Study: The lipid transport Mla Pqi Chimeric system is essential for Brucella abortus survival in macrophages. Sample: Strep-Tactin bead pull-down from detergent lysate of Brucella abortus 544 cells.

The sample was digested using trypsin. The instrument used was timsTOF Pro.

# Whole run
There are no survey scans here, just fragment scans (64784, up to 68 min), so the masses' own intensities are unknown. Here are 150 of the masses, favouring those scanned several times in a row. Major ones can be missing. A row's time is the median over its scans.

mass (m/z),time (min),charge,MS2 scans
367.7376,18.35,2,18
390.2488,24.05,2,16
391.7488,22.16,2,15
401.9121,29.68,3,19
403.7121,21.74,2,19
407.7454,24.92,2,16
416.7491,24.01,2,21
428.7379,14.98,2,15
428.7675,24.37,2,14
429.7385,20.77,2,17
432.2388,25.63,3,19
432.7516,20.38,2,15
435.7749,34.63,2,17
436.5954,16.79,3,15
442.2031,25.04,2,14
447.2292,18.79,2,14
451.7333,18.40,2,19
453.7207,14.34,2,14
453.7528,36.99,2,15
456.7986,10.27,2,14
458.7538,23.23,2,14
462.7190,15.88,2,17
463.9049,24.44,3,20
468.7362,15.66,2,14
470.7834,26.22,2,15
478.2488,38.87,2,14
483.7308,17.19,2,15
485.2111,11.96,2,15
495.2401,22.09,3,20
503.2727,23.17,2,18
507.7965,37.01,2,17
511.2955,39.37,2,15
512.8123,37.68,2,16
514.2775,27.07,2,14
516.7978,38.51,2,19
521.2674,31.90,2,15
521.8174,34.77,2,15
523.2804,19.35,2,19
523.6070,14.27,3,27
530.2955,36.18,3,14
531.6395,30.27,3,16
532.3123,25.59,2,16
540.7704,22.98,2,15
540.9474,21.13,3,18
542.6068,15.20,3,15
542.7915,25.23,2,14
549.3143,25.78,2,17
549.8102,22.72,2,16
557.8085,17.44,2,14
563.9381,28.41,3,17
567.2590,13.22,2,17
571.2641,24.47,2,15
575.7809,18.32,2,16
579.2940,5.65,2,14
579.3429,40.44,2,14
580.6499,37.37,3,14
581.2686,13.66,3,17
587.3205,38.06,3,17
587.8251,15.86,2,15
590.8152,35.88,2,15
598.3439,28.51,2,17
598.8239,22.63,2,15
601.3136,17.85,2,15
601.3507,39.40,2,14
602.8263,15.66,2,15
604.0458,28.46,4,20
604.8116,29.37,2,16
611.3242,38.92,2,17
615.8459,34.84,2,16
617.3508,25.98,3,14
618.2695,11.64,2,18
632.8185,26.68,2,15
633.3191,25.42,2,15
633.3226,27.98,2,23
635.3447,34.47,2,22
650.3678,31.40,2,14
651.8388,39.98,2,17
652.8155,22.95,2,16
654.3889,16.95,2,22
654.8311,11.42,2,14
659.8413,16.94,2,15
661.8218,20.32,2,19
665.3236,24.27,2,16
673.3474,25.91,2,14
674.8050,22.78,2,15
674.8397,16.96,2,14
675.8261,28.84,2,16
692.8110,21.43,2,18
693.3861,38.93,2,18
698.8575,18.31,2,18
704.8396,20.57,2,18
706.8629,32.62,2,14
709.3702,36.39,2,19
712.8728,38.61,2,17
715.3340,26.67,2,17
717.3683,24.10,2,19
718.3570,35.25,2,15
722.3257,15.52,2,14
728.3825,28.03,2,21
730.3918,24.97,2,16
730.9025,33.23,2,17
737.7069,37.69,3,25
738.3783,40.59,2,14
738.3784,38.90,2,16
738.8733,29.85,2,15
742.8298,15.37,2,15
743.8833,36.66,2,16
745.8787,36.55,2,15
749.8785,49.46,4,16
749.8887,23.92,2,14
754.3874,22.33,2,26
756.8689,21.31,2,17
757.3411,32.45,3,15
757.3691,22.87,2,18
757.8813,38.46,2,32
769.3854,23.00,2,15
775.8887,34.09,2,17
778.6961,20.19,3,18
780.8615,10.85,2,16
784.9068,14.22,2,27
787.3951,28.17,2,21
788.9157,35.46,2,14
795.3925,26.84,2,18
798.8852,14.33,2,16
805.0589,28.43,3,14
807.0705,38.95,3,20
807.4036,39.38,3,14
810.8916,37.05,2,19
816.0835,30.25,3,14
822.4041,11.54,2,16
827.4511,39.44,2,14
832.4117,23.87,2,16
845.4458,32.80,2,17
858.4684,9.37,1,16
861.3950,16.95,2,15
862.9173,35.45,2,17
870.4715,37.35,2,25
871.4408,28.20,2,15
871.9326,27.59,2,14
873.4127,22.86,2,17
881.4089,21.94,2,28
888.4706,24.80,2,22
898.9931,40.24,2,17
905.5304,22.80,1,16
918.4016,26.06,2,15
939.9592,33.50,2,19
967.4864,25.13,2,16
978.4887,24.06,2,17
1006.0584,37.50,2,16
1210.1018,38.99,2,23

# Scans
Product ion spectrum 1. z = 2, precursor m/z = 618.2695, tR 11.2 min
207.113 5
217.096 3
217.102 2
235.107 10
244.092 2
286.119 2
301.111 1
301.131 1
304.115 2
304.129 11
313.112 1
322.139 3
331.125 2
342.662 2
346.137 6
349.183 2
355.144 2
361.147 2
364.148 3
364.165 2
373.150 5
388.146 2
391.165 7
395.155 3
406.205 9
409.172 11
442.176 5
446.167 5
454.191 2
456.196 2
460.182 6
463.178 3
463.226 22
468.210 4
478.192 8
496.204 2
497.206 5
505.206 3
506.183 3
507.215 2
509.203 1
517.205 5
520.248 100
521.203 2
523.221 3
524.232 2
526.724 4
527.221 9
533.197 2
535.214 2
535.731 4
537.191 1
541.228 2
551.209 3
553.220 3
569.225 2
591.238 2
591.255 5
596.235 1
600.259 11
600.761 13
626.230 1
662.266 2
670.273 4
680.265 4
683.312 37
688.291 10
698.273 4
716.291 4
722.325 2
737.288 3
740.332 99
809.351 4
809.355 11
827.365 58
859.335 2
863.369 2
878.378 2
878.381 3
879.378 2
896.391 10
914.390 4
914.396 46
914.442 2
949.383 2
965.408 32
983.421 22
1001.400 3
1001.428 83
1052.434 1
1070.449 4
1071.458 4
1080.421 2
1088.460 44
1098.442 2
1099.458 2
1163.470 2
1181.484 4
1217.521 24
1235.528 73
Best match: FSSSSGYGGGSSR
Probability: 0.99
Next best: none
Protein: Keratin, type I cytoskeletal 9 (KRT9, P35527, Homo sapiens) (or a close relative), a common contaminant
Peaks accounted for:
ion	m/z
y6	520.248
y8	740.332
y11	1001.428
p	1235.528
y9	827.365
y10	914.396
y12	1088.460
y7	683.312
y11-H2O	983.421
y5	463.226
b4	409.172
b3-H2O	304.129
y9-H2O	809.355
a7	688.291
y10-H2O	896.391
b2	235.107
y4	406.205
b5-H2O	478.192
b4-H2O	391.165
a2	207.113
y12-H2O isotope	1071.458
a5	468.210
b7-H2O	698.273
b7	716.291
y12-H2O	1070.449
y12-H2O(2+)	535.731
b3	322.139
internal SSGY	395.155
b6	553.220
b2-H2O	217.096
b6-H2O	535.214
y3	349.183
y8-H2O	722.325
b5	496.204

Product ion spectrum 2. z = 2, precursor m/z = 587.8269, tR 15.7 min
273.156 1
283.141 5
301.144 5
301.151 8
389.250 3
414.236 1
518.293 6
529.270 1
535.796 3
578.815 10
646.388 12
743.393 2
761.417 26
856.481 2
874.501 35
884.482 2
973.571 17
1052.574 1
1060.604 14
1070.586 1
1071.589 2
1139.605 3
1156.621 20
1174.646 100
Best match: NSVIDKETIR
Probability: 0.99
Next best: none
Protein: Biotin carboxyl carrier protein of acetyl-CoA carboxylase (accB, Q57DK2)
Peaks accounted for:
ion	m/z
p	1174.646
y7	874.501
y6	761.417
y8	973.571
y9	1060.604
y5	646.388
p-H2O(2+)	578.815
b3	301.151
y4	518.293
b3-H2O	283.141
y3	389.250
y7-H2O	856.481
b4	414.236
a3	273.156

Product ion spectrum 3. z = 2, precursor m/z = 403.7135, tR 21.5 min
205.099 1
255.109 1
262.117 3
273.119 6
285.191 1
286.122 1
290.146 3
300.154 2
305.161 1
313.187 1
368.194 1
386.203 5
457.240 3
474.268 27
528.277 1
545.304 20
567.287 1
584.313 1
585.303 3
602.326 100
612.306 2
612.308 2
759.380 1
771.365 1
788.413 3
Best match: GFGAALDR
Probability: 0.99
Next best: none
Protein: Invasion protein B homolog BruAb1_0366 (BruAb1_0366, Q57F20)
Peaks accounted for:
ion	m/z
y6	602.326
y4	474.268
y5	545.304
y2-NH3	273.119
y3-NH3	386.203
y6-NH3	585.303
b3	262.117
y2	290.146
y4-NH3	457.240
internal ALD	300.154
y6-H2O	584.313
y5-NH3	528.277
internal GAAL	313.187
b2	205.099

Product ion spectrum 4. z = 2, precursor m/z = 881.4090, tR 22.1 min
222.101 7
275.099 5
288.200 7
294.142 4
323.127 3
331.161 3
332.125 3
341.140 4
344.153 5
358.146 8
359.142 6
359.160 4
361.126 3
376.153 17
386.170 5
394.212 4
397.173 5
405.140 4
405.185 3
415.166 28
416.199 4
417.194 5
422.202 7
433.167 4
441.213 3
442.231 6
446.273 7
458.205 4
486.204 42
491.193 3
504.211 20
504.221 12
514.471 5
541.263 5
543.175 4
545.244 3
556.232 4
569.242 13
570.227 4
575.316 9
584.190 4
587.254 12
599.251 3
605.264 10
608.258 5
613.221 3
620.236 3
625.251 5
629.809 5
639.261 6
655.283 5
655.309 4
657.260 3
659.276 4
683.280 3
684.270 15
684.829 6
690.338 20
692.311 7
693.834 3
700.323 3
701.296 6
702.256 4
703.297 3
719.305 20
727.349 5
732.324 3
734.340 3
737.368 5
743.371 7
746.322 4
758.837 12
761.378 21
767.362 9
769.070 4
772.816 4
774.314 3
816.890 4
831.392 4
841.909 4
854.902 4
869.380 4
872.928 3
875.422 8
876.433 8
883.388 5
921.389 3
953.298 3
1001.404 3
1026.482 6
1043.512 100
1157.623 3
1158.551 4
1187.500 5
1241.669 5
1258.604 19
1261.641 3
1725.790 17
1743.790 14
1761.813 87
Best match: EVM[Oxidation]GATNPANADEGTIR
Probability: 0.99
Next best: none
Protein: Nucleoside diphosphate kinase (ndk, Q57E46)
Peaks accounted for:
ion	m/z
y10	1043.512
p	1761.813
b5-H2O	486.204
b4-H2O	415.166
y7	761.378
b7	719.305
y6	690.338
b5	504.211
y12	1258.604
b3	376.153
b6-H2O	587.254
y15-NH3(2+)	758.837
b6	605.264
y5	575.316
y15(2+)	767.362
b3-H2O	358.146
y8	875.422
y8 isotope	876.433
y7-H2O	743.371
y4	446.273
y2	288.200
y14-H2O(2+)	684.829
b7-H2O	701.296
y10-NH3	1026.482
b6-CH4SO	541.263
y12(2+)	629.809
b12	1187.500
b4	433.167
y16(2+)	816.890
b9-H2O	869.380
b7-CH4SO	655.309
y14(2+)	693.834

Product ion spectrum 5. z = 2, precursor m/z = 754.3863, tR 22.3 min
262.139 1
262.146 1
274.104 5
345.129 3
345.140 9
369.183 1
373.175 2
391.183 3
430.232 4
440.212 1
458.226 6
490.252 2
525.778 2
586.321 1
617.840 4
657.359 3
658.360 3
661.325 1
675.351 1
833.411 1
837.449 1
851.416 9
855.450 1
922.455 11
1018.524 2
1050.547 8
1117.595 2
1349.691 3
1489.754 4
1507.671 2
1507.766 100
Best match: SADALKAPTYVEDK
Probability: 0.99
Next best: none
Protein: Large ribosomal subunit protein bL32 (rpmF, Q57BA8)
Peaks accounted for:
ion	m/z
p	1507.766
y8	922.455
b4	345.140
y7	851.416
y9	1050.547
b5	458.226
b3	274.104
y11(2+)	617.840
a5	430.232
y12	1349.691
b7	657.359
y3	391.183
y4	490.252
b11	1117.595
y3-H2O	373.175
y9(2+)	525.778
b10	1018.524
y12(2+)	675.351
y2	262.139
y7-H2O	833.411
b9	855.450
b5-H2O	440.212
b9-H2O	837.449
b6	586.321

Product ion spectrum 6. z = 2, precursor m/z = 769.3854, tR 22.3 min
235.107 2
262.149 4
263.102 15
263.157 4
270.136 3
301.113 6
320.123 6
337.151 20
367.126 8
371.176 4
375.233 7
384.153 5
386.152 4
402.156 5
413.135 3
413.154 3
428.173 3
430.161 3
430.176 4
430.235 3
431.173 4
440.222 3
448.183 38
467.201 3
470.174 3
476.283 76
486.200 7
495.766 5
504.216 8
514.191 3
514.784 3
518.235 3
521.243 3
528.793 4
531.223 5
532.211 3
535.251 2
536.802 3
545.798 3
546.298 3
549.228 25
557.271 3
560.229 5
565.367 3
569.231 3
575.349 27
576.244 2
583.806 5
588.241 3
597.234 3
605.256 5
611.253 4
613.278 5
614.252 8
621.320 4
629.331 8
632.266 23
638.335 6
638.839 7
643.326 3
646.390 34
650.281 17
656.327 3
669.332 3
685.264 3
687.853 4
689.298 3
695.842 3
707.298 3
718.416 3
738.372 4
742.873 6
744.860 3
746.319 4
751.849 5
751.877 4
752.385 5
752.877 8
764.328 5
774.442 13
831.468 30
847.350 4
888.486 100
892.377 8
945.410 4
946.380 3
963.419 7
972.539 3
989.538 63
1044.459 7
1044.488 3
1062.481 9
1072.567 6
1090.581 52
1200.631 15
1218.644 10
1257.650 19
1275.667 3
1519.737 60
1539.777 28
Best match: FDGQTTGGQAVTLSR
Probability: 0.99
Next best: none
Protein: Outer membrane lipoprotein omp19 (omp19, P0C109)
Peaks accounted for:
ion	m/z
y9	888.486
y4	476.283
y10	989.538
y11	1090.581
b4	448.183
y6	646.390
y8	831.468
y5	575.349
b5	549.228
b6-H2O	632.266
y13-H2O	1257.650
b6	650.281
b2	263.102
y12-H2O	1200.631
y7	774.442
y12	1218.644
b11	1062.481
b9	892.377
y13-H2O(2+)	629.331
y13(2+) isotope	638.839
b10	963.419
y3	375.233
internal DGQ	301.113
y11-H2O	1072.567
b3	320.123
y13(2+)	638.335
b8	764.328
b5-H2O	531.223
b10-H2O	945.410
b8-H2O	746.319
b4-H2O	430.176
y2	262.149
y13	1275.667
b7	707.298
b10-NH3	946.380
b5-NH3	532.211
b7-H2O	689.298
y14(2+)	695.842
y11(2+) isotope	546.298
b11-H2O	1044.488
y11(2+)	545.798
a2	235.107

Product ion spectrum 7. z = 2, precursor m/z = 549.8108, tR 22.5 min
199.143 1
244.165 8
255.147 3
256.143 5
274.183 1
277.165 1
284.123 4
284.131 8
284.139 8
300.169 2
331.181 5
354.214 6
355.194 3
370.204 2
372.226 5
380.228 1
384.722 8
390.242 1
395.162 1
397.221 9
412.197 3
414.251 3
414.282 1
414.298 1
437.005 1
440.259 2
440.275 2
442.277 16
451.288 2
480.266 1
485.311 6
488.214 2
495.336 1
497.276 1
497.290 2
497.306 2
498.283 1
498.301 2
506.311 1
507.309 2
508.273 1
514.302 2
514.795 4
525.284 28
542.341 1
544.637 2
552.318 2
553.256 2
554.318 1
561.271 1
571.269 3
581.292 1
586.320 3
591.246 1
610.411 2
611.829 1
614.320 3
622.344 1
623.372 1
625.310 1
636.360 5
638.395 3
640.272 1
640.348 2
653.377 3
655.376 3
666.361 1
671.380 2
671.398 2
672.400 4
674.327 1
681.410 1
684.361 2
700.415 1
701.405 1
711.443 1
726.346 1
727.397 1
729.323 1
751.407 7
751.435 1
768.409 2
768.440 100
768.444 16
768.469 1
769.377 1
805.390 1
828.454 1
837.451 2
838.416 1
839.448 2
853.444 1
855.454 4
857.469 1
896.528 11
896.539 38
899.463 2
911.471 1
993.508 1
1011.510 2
Best match: AMKPWIQPK
Probability: 0.99
Next best: none
Protein: Alpha-S2-casein (CSN1S2, P02663, Bos taurus), a common contaminant
Peaks accounted for:
ion	m/z
y6	768.440
y7	896.539
internal PWIQ	525.284
internal PWI	397.221
internal PW	284.139
y6(2+)	384.722
y2	244.165
y6-NH3	751.407
y4	485.311
y3-H2O	354.214
internal PW-CO	256.143
b3	331.181
y3	372.226
b7	855.454
a5	586.320
y3-NH3	355.194
b5	614.320
y5	671.380
y7-NH3(2+)	440.259
internal WI	300.169
b7-H2O	837.451
b6	727.397
b7-NH3	838.416

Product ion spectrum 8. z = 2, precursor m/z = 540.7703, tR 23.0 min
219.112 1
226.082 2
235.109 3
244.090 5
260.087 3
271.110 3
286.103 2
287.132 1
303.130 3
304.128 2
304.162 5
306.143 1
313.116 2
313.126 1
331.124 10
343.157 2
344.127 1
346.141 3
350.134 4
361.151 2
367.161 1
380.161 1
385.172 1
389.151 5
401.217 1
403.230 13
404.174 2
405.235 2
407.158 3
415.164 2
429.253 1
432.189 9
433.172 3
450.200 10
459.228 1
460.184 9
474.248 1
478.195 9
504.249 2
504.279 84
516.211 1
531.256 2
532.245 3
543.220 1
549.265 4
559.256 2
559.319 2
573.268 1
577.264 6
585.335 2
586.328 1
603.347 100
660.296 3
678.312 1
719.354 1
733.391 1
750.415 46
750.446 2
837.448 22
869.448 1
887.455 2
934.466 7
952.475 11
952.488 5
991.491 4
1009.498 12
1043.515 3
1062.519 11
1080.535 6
Best match: AGDSFVTVER
Probability: 0.99
Next best: none
Protein: Chaperone protein ClpB (clpB, Q57B27)
Peaks accounted for:
ion	m/z
y5	603.347
y4	504.279
y6	750.415
y7	837.448
y3	403.230
y9	1009.498
y8	952.475
a5	450.200
b4	331.124
b5	478.195
b5-H2O	460.184
y8-H2O	934.466
p	1080.535
b6	577.264
y2	304.162
b3	244.090
a6	549.265
internal DSF	350.134
y9-H2O	991.491
a4	303.130
internal SF	235.109
internal GDS	260.087
internal GDSF	407.158
b7-H2O	660.296
b6-H2O	559.256
b4-H2O	313.116
b3-H2O	226.082
y5-H2O	585.335
b7	678.312
y2-NH3	287.132
y6-NH3	733.391

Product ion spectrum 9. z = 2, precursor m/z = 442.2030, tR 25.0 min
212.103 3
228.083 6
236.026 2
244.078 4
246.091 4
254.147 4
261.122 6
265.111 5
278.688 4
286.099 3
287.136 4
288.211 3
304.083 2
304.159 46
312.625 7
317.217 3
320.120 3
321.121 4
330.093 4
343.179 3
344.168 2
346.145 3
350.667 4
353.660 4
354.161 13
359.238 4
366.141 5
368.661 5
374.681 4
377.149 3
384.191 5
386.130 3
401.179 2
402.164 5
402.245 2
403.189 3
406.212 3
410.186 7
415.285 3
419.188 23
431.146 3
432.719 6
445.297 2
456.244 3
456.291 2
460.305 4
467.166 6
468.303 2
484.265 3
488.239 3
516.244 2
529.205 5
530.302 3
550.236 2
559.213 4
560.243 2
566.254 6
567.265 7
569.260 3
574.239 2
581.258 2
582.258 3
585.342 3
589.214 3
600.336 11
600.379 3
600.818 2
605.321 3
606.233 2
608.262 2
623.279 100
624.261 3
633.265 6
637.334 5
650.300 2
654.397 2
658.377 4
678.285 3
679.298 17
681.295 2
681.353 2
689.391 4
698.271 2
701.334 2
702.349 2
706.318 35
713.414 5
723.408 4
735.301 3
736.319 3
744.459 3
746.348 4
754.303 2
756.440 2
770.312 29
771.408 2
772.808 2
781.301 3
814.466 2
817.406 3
Best match: LM[Oxidation]GFDER
Probability: 0.99
Next best: none
Protein: Polyribonucleotide nucleotidyltransferase (pnp, Q57A96)
Peaks accounted for:
ion	m/z
y5	623.279
y2	304.159
y6	770.312
y3	419.188
b2	261.122
y4	566.254
y3-NH3	402.164
b3-CH4SO	254.147
y2-NH3	287.136
y6-NH3(2+)	377.149
internal GFD	320.120
b5-CH4SO	516.244
y3-H2O	401.179

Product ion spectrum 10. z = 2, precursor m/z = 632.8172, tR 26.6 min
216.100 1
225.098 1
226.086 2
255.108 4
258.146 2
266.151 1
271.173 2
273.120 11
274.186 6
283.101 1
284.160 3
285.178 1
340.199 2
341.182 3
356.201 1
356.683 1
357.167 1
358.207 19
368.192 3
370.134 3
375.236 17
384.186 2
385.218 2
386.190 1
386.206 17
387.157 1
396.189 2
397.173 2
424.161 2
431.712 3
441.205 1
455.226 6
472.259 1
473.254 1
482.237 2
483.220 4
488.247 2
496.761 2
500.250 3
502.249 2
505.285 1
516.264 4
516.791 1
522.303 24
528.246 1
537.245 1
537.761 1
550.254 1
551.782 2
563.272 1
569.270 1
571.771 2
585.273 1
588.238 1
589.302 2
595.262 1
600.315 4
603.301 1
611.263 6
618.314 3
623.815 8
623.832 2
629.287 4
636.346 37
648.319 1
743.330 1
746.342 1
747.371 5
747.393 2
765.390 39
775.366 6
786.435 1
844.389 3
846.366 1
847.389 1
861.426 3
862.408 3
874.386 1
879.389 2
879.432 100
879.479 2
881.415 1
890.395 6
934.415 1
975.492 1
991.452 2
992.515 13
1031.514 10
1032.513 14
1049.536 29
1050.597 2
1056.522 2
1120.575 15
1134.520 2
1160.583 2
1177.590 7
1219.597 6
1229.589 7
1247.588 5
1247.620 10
Best match: SGAGLNENFTVR
Probability: 0.99
Next best: none
Protein: Large ribosomal subunit protein bL19 (rplS, Q57AY9)
Peaks accounted for:
ion	m/z
y7	879.432
y6	765.390
y5	636.346
y9	1049.536
y4	522.303
y3-NH3	358.207
b5	386.206
y3	375.236
y10	1120.575
y9-NH3	1032.513
y8	992.515
b4	273.120
p-H2O(2+)	623.815
y11	1177.590
y2	274.186
b9	890.395
y6-H2O	747.371
b6-NH3	483.220
b4-H2O	255.108
b7	629.287
y9-H2O(2+)	516.264
b6	500.250
y7-NH3	862.408
y7-NH3(2+)	431.712
b5-H2O	368.192
y7-H2O	861.426
y11-NH3	1160.583
y11(2+)	589.302
b6-H2O	482.237
y8-NH3(2+)	488.247
y10-H2O(2+)	551.782
b10	991.452
y8(2+)	496.761
y8-NH3	975.492
b8	743.330
b3	216.100

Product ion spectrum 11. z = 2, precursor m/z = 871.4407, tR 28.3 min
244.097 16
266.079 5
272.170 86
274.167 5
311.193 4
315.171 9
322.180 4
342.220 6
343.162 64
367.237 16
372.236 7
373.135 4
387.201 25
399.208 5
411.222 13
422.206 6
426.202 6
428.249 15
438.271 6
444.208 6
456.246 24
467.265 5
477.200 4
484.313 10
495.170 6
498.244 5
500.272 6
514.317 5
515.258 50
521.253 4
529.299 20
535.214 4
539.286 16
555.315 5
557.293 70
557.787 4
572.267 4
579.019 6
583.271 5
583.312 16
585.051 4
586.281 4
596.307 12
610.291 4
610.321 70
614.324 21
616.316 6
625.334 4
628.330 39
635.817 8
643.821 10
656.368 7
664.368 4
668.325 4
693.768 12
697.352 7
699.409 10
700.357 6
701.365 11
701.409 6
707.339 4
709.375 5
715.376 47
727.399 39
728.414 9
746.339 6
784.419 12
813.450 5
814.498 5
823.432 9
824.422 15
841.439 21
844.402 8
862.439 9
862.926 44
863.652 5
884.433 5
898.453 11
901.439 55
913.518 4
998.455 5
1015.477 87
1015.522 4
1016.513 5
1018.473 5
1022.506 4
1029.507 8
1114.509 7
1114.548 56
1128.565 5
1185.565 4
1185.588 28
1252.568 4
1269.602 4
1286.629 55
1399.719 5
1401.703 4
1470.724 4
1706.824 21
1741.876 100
Best match: AGDVITAVNGETVQDPR
Probability: 0.99
Next best: none
Protein: Probable periplasmic serine endoprotease DegP-like (htrA, P0C114)
Peaks accounted for:
ion	m/z
p	1741.876
y9	1015.477
y2	272.170
b6	557.293
b7-H2O	610.321
b4	343.162
y10	1114.548
y8	901.439
y12	1286.629
y4	515.258
y6	715.376
p-NH3(2+)	862.926
b7	628.330
b8	727.399
y11	1185.588
y3	387.201
b5	456.246
y5	614.324
b9	841.439
a6	529.299
b3	244.097
b6-H2O	539.286
a5	428.249
b9-NH3	824.422
y5-H2O	596.307
b10	898.453
a8	699.409
y12(2+)	643.821
p-H2O(2+)	862.439
b9-H2O	823.432
y7	844.402
y6-H2O	697.352
y13(2+)	700.357
internal TVQD	444.208
b12	1128.565
y13	1399.719
y9-NH3	998.455
b8-H2O	709.375
a9	813.450
y12-NH3	1269.602
b15	1470.724
y10(2+)	557.787

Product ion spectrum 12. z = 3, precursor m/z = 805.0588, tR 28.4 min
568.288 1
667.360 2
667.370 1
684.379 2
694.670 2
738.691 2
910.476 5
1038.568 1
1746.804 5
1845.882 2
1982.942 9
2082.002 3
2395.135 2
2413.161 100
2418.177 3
Best match: SLMVHVGGDNYSDKPEPLGGGGAR
Probability: 0.90
Next best: none
Protein: Superoxide dismutase [Cu-Zn] (sodC, P15453)
Peaks accounted for:
ion	m/z
p	2413.161
y20	1982.942
y10	910.476
y18	1746.804
y21	2082.002
b6	667.360
y8	684.379
y19	1845.882
y21(3+)	694.670
y11	1038.568
b5	568.288

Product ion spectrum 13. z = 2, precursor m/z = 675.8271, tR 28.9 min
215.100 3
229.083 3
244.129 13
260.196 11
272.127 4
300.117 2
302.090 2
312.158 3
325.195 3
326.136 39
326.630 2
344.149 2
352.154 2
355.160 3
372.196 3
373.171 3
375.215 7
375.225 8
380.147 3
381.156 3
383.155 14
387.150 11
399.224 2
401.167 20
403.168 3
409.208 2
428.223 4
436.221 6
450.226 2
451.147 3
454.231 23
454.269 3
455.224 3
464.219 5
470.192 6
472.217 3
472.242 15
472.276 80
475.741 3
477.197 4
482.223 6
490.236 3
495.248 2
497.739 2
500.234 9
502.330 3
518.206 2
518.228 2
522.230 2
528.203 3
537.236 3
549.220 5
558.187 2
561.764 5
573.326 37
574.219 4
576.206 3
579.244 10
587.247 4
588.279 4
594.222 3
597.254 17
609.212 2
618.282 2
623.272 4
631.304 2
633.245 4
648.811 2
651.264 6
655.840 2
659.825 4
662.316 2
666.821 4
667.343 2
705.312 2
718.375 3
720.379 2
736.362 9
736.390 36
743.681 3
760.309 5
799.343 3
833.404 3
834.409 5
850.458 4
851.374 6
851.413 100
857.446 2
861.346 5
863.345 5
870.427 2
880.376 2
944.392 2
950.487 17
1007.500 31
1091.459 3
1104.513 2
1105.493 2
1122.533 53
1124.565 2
Best match: EVDGVDYTPDIK
Probability: 0.99
Next best: none
Protein: DUF1737 domain-containing protein (BruAb2_0352, Q579A1)
Peaks accounted for:
ion	m/z
y7	851.413
y4	472.276
y10	1122.533
b3-H2O	326.136
y5	573.326
y6	736.390
y9	1007.500
b4	401.167
b6-H2O	597.254
y8	950.487
a5	472.242
b4-H2O	383.155
y2	260.196
internal DGVD	387.150
b5	500.234
y3	375.225
b5-H2O	482.223
b7-H2O	760.309
y10(2+)	561.764
b8-H2O	861.346
internal VDG	272.127
p-H2O(2+)	666.821
internal DYTP	477.197
y4-H2O	454.269
internal DYT	380.147
y8(2+)	475.741
y6-H2O	718.375
b10	1091.459
y7-H2O	833.404
a4	373.171
b3	344.149
y9-H2O(2+)	495.248
y10-H2O	1104.513
y10-NH3	1105.493

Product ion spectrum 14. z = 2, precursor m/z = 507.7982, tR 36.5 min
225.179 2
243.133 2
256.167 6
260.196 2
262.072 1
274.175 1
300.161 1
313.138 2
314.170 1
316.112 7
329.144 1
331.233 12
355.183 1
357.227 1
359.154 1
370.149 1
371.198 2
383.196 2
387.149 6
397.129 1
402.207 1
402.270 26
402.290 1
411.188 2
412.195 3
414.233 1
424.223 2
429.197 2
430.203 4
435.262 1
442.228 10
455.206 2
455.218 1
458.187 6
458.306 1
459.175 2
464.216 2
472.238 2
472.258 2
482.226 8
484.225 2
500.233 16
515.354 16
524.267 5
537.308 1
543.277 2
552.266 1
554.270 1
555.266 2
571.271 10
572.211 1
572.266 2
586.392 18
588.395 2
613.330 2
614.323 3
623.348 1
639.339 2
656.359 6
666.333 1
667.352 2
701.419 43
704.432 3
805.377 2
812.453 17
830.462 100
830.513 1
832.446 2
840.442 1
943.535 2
Best match: AIEDAIAALK
Probability: 0.99
Next best: none
Protein: Chaperone protein DnaK (dnaK, Q57AD7)
Peaks accounted for:
ion	m/z
y8	830.462
y7	701.419
y4	402.270
y6	586.392
y8-H2O	812.453
y5	515.354
b5	500.233
y3	331.233
b5-H2O	482.226
internal EDA	316.112
internal AIA	256.167
y9	943.535
b4-H2O	411.188
a5	472.238
b4	429.197
internal IE	243.133
y2	260.196
b3	314.170

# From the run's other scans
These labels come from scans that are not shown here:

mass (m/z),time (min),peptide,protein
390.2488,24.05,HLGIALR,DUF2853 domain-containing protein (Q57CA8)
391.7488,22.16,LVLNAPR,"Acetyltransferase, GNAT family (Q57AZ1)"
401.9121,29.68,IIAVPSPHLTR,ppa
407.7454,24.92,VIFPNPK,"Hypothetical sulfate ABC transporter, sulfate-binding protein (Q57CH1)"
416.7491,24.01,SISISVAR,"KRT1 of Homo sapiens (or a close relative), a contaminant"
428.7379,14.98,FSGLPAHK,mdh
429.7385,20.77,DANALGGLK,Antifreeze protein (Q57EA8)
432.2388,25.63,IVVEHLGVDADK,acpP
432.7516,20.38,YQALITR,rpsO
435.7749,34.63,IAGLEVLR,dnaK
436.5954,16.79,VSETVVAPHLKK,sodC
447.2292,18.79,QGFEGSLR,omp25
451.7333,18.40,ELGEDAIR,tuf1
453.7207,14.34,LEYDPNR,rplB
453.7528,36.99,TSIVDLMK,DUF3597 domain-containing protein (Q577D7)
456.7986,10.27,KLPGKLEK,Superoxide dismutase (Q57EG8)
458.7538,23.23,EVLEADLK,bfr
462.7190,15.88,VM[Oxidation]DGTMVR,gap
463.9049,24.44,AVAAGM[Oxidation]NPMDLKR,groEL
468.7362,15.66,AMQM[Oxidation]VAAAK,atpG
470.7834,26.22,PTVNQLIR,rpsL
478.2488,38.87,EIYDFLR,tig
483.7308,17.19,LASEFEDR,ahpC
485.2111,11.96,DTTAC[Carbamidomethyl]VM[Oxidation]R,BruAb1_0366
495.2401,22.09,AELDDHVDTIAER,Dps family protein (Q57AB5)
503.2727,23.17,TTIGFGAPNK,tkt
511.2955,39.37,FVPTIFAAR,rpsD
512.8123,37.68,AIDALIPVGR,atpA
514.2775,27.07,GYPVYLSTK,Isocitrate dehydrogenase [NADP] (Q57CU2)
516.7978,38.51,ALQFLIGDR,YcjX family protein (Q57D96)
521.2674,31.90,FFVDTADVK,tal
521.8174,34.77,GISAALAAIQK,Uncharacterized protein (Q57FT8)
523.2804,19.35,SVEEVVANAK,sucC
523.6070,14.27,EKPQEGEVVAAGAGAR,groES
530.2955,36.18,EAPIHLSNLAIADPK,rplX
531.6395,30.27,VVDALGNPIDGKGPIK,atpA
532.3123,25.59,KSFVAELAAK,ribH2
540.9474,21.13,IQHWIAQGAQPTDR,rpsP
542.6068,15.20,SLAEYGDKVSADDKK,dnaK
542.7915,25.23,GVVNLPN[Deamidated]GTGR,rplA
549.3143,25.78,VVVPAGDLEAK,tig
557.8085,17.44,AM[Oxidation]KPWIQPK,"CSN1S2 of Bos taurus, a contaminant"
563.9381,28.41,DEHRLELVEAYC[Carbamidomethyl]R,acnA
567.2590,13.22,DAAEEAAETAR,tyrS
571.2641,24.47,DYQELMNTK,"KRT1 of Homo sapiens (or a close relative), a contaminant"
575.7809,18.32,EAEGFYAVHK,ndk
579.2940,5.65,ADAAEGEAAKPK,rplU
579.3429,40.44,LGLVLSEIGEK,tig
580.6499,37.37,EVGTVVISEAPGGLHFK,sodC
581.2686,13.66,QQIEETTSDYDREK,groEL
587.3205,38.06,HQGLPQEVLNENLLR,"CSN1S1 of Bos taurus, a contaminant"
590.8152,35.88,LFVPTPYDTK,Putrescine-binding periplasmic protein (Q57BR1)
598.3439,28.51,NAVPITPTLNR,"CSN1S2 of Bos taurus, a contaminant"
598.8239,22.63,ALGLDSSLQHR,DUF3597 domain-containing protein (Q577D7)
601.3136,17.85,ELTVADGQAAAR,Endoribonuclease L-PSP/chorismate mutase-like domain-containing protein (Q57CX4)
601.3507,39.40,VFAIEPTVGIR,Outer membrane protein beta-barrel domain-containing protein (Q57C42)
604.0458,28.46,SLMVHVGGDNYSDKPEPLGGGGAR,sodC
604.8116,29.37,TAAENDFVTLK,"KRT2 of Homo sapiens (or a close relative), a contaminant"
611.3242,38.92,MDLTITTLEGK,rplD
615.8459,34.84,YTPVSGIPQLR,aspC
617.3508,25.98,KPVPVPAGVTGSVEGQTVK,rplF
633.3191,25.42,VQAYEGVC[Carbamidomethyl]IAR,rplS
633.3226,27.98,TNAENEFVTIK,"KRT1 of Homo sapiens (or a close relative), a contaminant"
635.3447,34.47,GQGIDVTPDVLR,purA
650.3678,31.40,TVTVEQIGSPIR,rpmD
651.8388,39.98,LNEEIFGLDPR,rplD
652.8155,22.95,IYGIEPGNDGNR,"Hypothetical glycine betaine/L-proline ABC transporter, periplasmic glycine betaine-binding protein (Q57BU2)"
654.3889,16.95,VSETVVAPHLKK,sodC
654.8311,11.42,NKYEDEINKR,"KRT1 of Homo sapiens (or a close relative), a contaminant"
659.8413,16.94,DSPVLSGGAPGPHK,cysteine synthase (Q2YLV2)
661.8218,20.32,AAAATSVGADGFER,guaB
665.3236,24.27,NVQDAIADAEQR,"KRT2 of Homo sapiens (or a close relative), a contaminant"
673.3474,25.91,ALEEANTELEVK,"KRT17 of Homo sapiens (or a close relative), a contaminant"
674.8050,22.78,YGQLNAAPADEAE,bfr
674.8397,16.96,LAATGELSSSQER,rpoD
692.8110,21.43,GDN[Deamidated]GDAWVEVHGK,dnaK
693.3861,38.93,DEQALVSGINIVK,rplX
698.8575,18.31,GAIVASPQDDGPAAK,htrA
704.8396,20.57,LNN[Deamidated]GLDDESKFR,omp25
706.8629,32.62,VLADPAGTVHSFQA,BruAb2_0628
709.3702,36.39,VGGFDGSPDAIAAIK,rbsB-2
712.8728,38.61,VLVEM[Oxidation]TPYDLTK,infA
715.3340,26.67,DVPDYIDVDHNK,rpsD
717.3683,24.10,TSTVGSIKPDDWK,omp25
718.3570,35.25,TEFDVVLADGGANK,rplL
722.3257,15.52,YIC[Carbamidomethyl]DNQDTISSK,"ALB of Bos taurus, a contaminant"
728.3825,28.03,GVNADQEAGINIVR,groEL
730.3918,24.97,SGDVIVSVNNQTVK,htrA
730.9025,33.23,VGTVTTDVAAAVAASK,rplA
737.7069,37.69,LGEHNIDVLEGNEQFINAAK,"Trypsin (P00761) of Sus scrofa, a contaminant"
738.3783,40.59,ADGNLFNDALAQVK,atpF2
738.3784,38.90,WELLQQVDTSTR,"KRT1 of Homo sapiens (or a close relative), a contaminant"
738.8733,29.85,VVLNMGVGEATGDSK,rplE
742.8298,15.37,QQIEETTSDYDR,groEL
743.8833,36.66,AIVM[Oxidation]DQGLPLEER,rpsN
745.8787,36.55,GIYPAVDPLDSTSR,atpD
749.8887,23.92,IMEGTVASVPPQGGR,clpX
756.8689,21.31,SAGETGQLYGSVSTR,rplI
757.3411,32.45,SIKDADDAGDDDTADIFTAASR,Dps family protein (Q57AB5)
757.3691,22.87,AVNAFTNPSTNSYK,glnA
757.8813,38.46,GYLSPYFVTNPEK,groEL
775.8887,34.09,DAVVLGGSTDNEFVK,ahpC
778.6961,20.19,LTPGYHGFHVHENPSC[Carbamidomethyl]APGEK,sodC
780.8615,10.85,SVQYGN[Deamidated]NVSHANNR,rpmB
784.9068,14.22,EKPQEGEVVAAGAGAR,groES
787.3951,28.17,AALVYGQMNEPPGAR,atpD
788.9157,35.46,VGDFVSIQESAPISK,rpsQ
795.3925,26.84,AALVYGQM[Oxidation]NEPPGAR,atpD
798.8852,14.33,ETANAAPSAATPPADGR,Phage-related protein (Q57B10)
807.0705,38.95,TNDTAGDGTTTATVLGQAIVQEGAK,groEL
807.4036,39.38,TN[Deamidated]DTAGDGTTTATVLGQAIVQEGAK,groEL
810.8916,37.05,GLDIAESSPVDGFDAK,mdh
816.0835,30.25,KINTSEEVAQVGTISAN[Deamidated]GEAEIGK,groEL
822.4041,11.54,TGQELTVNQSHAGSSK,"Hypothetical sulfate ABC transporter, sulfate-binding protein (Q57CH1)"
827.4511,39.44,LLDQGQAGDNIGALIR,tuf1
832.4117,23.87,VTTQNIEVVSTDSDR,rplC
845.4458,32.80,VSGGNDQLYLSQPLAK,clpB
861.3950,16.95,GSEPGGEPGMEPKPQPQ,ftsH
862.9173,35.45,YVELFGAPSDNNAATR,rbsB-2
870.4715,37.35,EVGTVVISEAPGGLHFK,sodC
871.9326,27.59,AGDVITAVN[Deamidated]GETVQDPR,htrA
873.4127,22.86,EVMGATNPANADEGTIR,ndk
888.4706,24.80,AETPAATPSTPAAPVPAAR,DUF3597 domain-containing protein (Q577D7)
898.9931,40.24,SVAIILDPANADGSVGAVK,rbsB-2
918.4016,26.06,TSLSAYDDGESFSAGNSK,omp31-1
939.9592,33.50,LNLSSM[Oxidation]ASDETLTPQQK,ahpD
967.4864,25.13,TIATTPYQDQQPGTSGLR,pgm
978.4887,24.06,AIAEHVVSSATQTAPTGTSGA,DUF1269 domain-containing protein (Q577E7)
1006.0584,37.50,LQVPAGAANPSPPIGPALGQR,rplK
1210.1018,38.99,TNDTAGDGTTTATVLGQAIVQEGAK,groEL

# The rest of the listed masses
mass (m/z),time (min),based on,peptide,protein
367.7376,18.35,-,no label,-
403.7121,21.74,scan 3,GFGAALDR,BruAb1_0366
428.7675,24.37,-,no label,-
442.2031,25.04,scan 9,LM[Oxidation]GFDER,pnp
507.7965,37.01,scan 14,AIEDAIAALK,dnaK
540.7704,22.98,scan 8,AGDSFVTVER,clpB
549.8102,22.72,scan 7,AMKPWIQPK,"CSN1S2 of Bos taurus, a contaminant"
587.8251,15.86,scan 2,NSVIDKETIR,accB
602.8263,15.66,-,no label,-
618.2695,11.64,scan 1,FSSSSGYGGGSSR,"KRT9 of Homo sapiens (or a close relative), a contaminant"
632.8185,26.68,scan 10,SGAGLNENFTVR,rplS
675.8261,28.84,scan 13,EVDGVDYTPDIK,DUF1737 domain-containing protein (Q579A1)
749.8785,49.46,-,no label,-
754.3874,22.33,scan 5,SADALKAPTYVEDK,rpmF
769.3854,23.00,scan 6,FDGQTTGGQAVTLSR,omp19
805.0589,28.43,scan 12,SLMVHVGGDNYSDKPEPLGGGGAR,sodC
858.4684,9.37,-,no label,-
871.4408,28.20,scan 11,AGDVITAVNGETVQDPR,htrA
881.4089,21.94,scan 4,EVM[Oxidation]GATNPANADEGTIR,ndk
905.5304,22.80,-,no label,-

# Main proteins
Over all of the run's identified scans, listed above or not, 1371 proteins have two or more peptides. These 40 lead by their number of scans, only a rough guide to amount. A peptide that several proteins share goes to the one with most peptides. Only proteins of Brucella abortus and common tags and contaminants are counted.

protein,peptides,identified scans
"Chaperonin GroEL (groEL, P0CB35)",68,1483
"Albumin (ALB, P02768, Homo sapiens), a common contaminant",53,1366
"Keratin, type II cytoskeletal 1 (KRT1, P04264, Homo sapiens), a common contaminant",63,991
"Keratin, type I cytoskeletal 10 (KRT10, P13645, Homo sapiens), a common contaminant",39,773
"Chaperone protein DnaK (dnaK, Q57AD7)",63,620
"Superoxide dismutase [Cu-Zn] (sodC, P15453)",14,523
"Co-chaperonin GroES (groES, P0CB34)",14,495
"Elongation factor Tu (tuf1, Q2YM08)",33,493
"Chaperone protein ClpB (clpB, Q57B27)",70,419
"Aconitate hydratase (acnA, Q57FS8)",61,408
"Malate dehydrogenase (mdh, Q57AX1)",17,392
"Keratin, type II cytoskeletal 2 epidermal (KRT2, P35908, Homo sapiens), a common contaminant",45,358
"ATP synthase subunit beta (atpD, Q57B88)",31,341
"ATP synthase subunit alpha (atpA, Q57B86)",40,329
"Trigger factor (tig, Q57DK9)",45,309
"Keratin, type I cytoskeletal 9 (KRT9, P35527, Homo sapiens), a common contaminant",28,300
"25 kDa outer-membrane immunogenic protein (omp25, Q44664)",18,300
"Transketolase (tkt, Q57BF3)",37,286
"Polyribonucleotide nucleotidyltransferase (pnp, Q57A96)",37,285
"DNA-directed RNA polymerase subunit beta (rpoB, Q57CP8)",69,266
"Outer membrane protein assembly factor BamA (bamA, Q57CY5)",39,264
"DNA-directed RNA polymerase subunit beta' (rpoC, Q57CP9)",63,263
"Dps family protein (BruAb1_2123, Q57AB5)",11,249
"Trypsin (P00761, Sus scrofa), a common contaminant",11,241
"2-oxoglutarate dehydrogenase E1 component (sucA, Q57AX5)",50,238
"Nucleoside diphosphate kinase (ndk, Q57E46)",14,237
"Isocitrate dehydrogenase [NADP] (BruAb1_1204, Q57CU2)",28,226
"Probable periplasmic serine endoprotease DegP-like (htrA, P0C114)",28,219
"Kinesin (BruAb1_1029, Q57DA5)",71,216
"6,7-dimethyl-8-ribityllumazine synthase 2 (ribH2, P61711)",10,213
"Succinate--CoA ligase [ADP-forming] subunit beta (sucC, Q57AX2)",27,212
"Alkyl hydroperoxide reductase AhpD (ahpD, Q578J2)",16,206
"Parvulin-like PPIase (BruAb1_1919, Q57AV6)",34,203
"Citrate synthase (gltA, Q57CZ1)",25,201
"RbsB-2, ribose ABC transporter, periplasmic D-ribose-binding protein (rbsB-2, Q578Y0)",22,196
"Alpha-S2-casein (CSN1S2, P02663, Bos taurus), a common contaminant",19,196
"Adenosylhomocysteinase (ahcY, Q57AG3)",28,195
"Large ribosomal subunit protein uL2 (rplB, Q57CR1)",20,195
"Large ribosomal subunit protein uL5 (rplE, Q57CS0)",20,195
"Glyceraldehyde-3-phosphate dehydrogenase (gap, Q57BF2)",25,184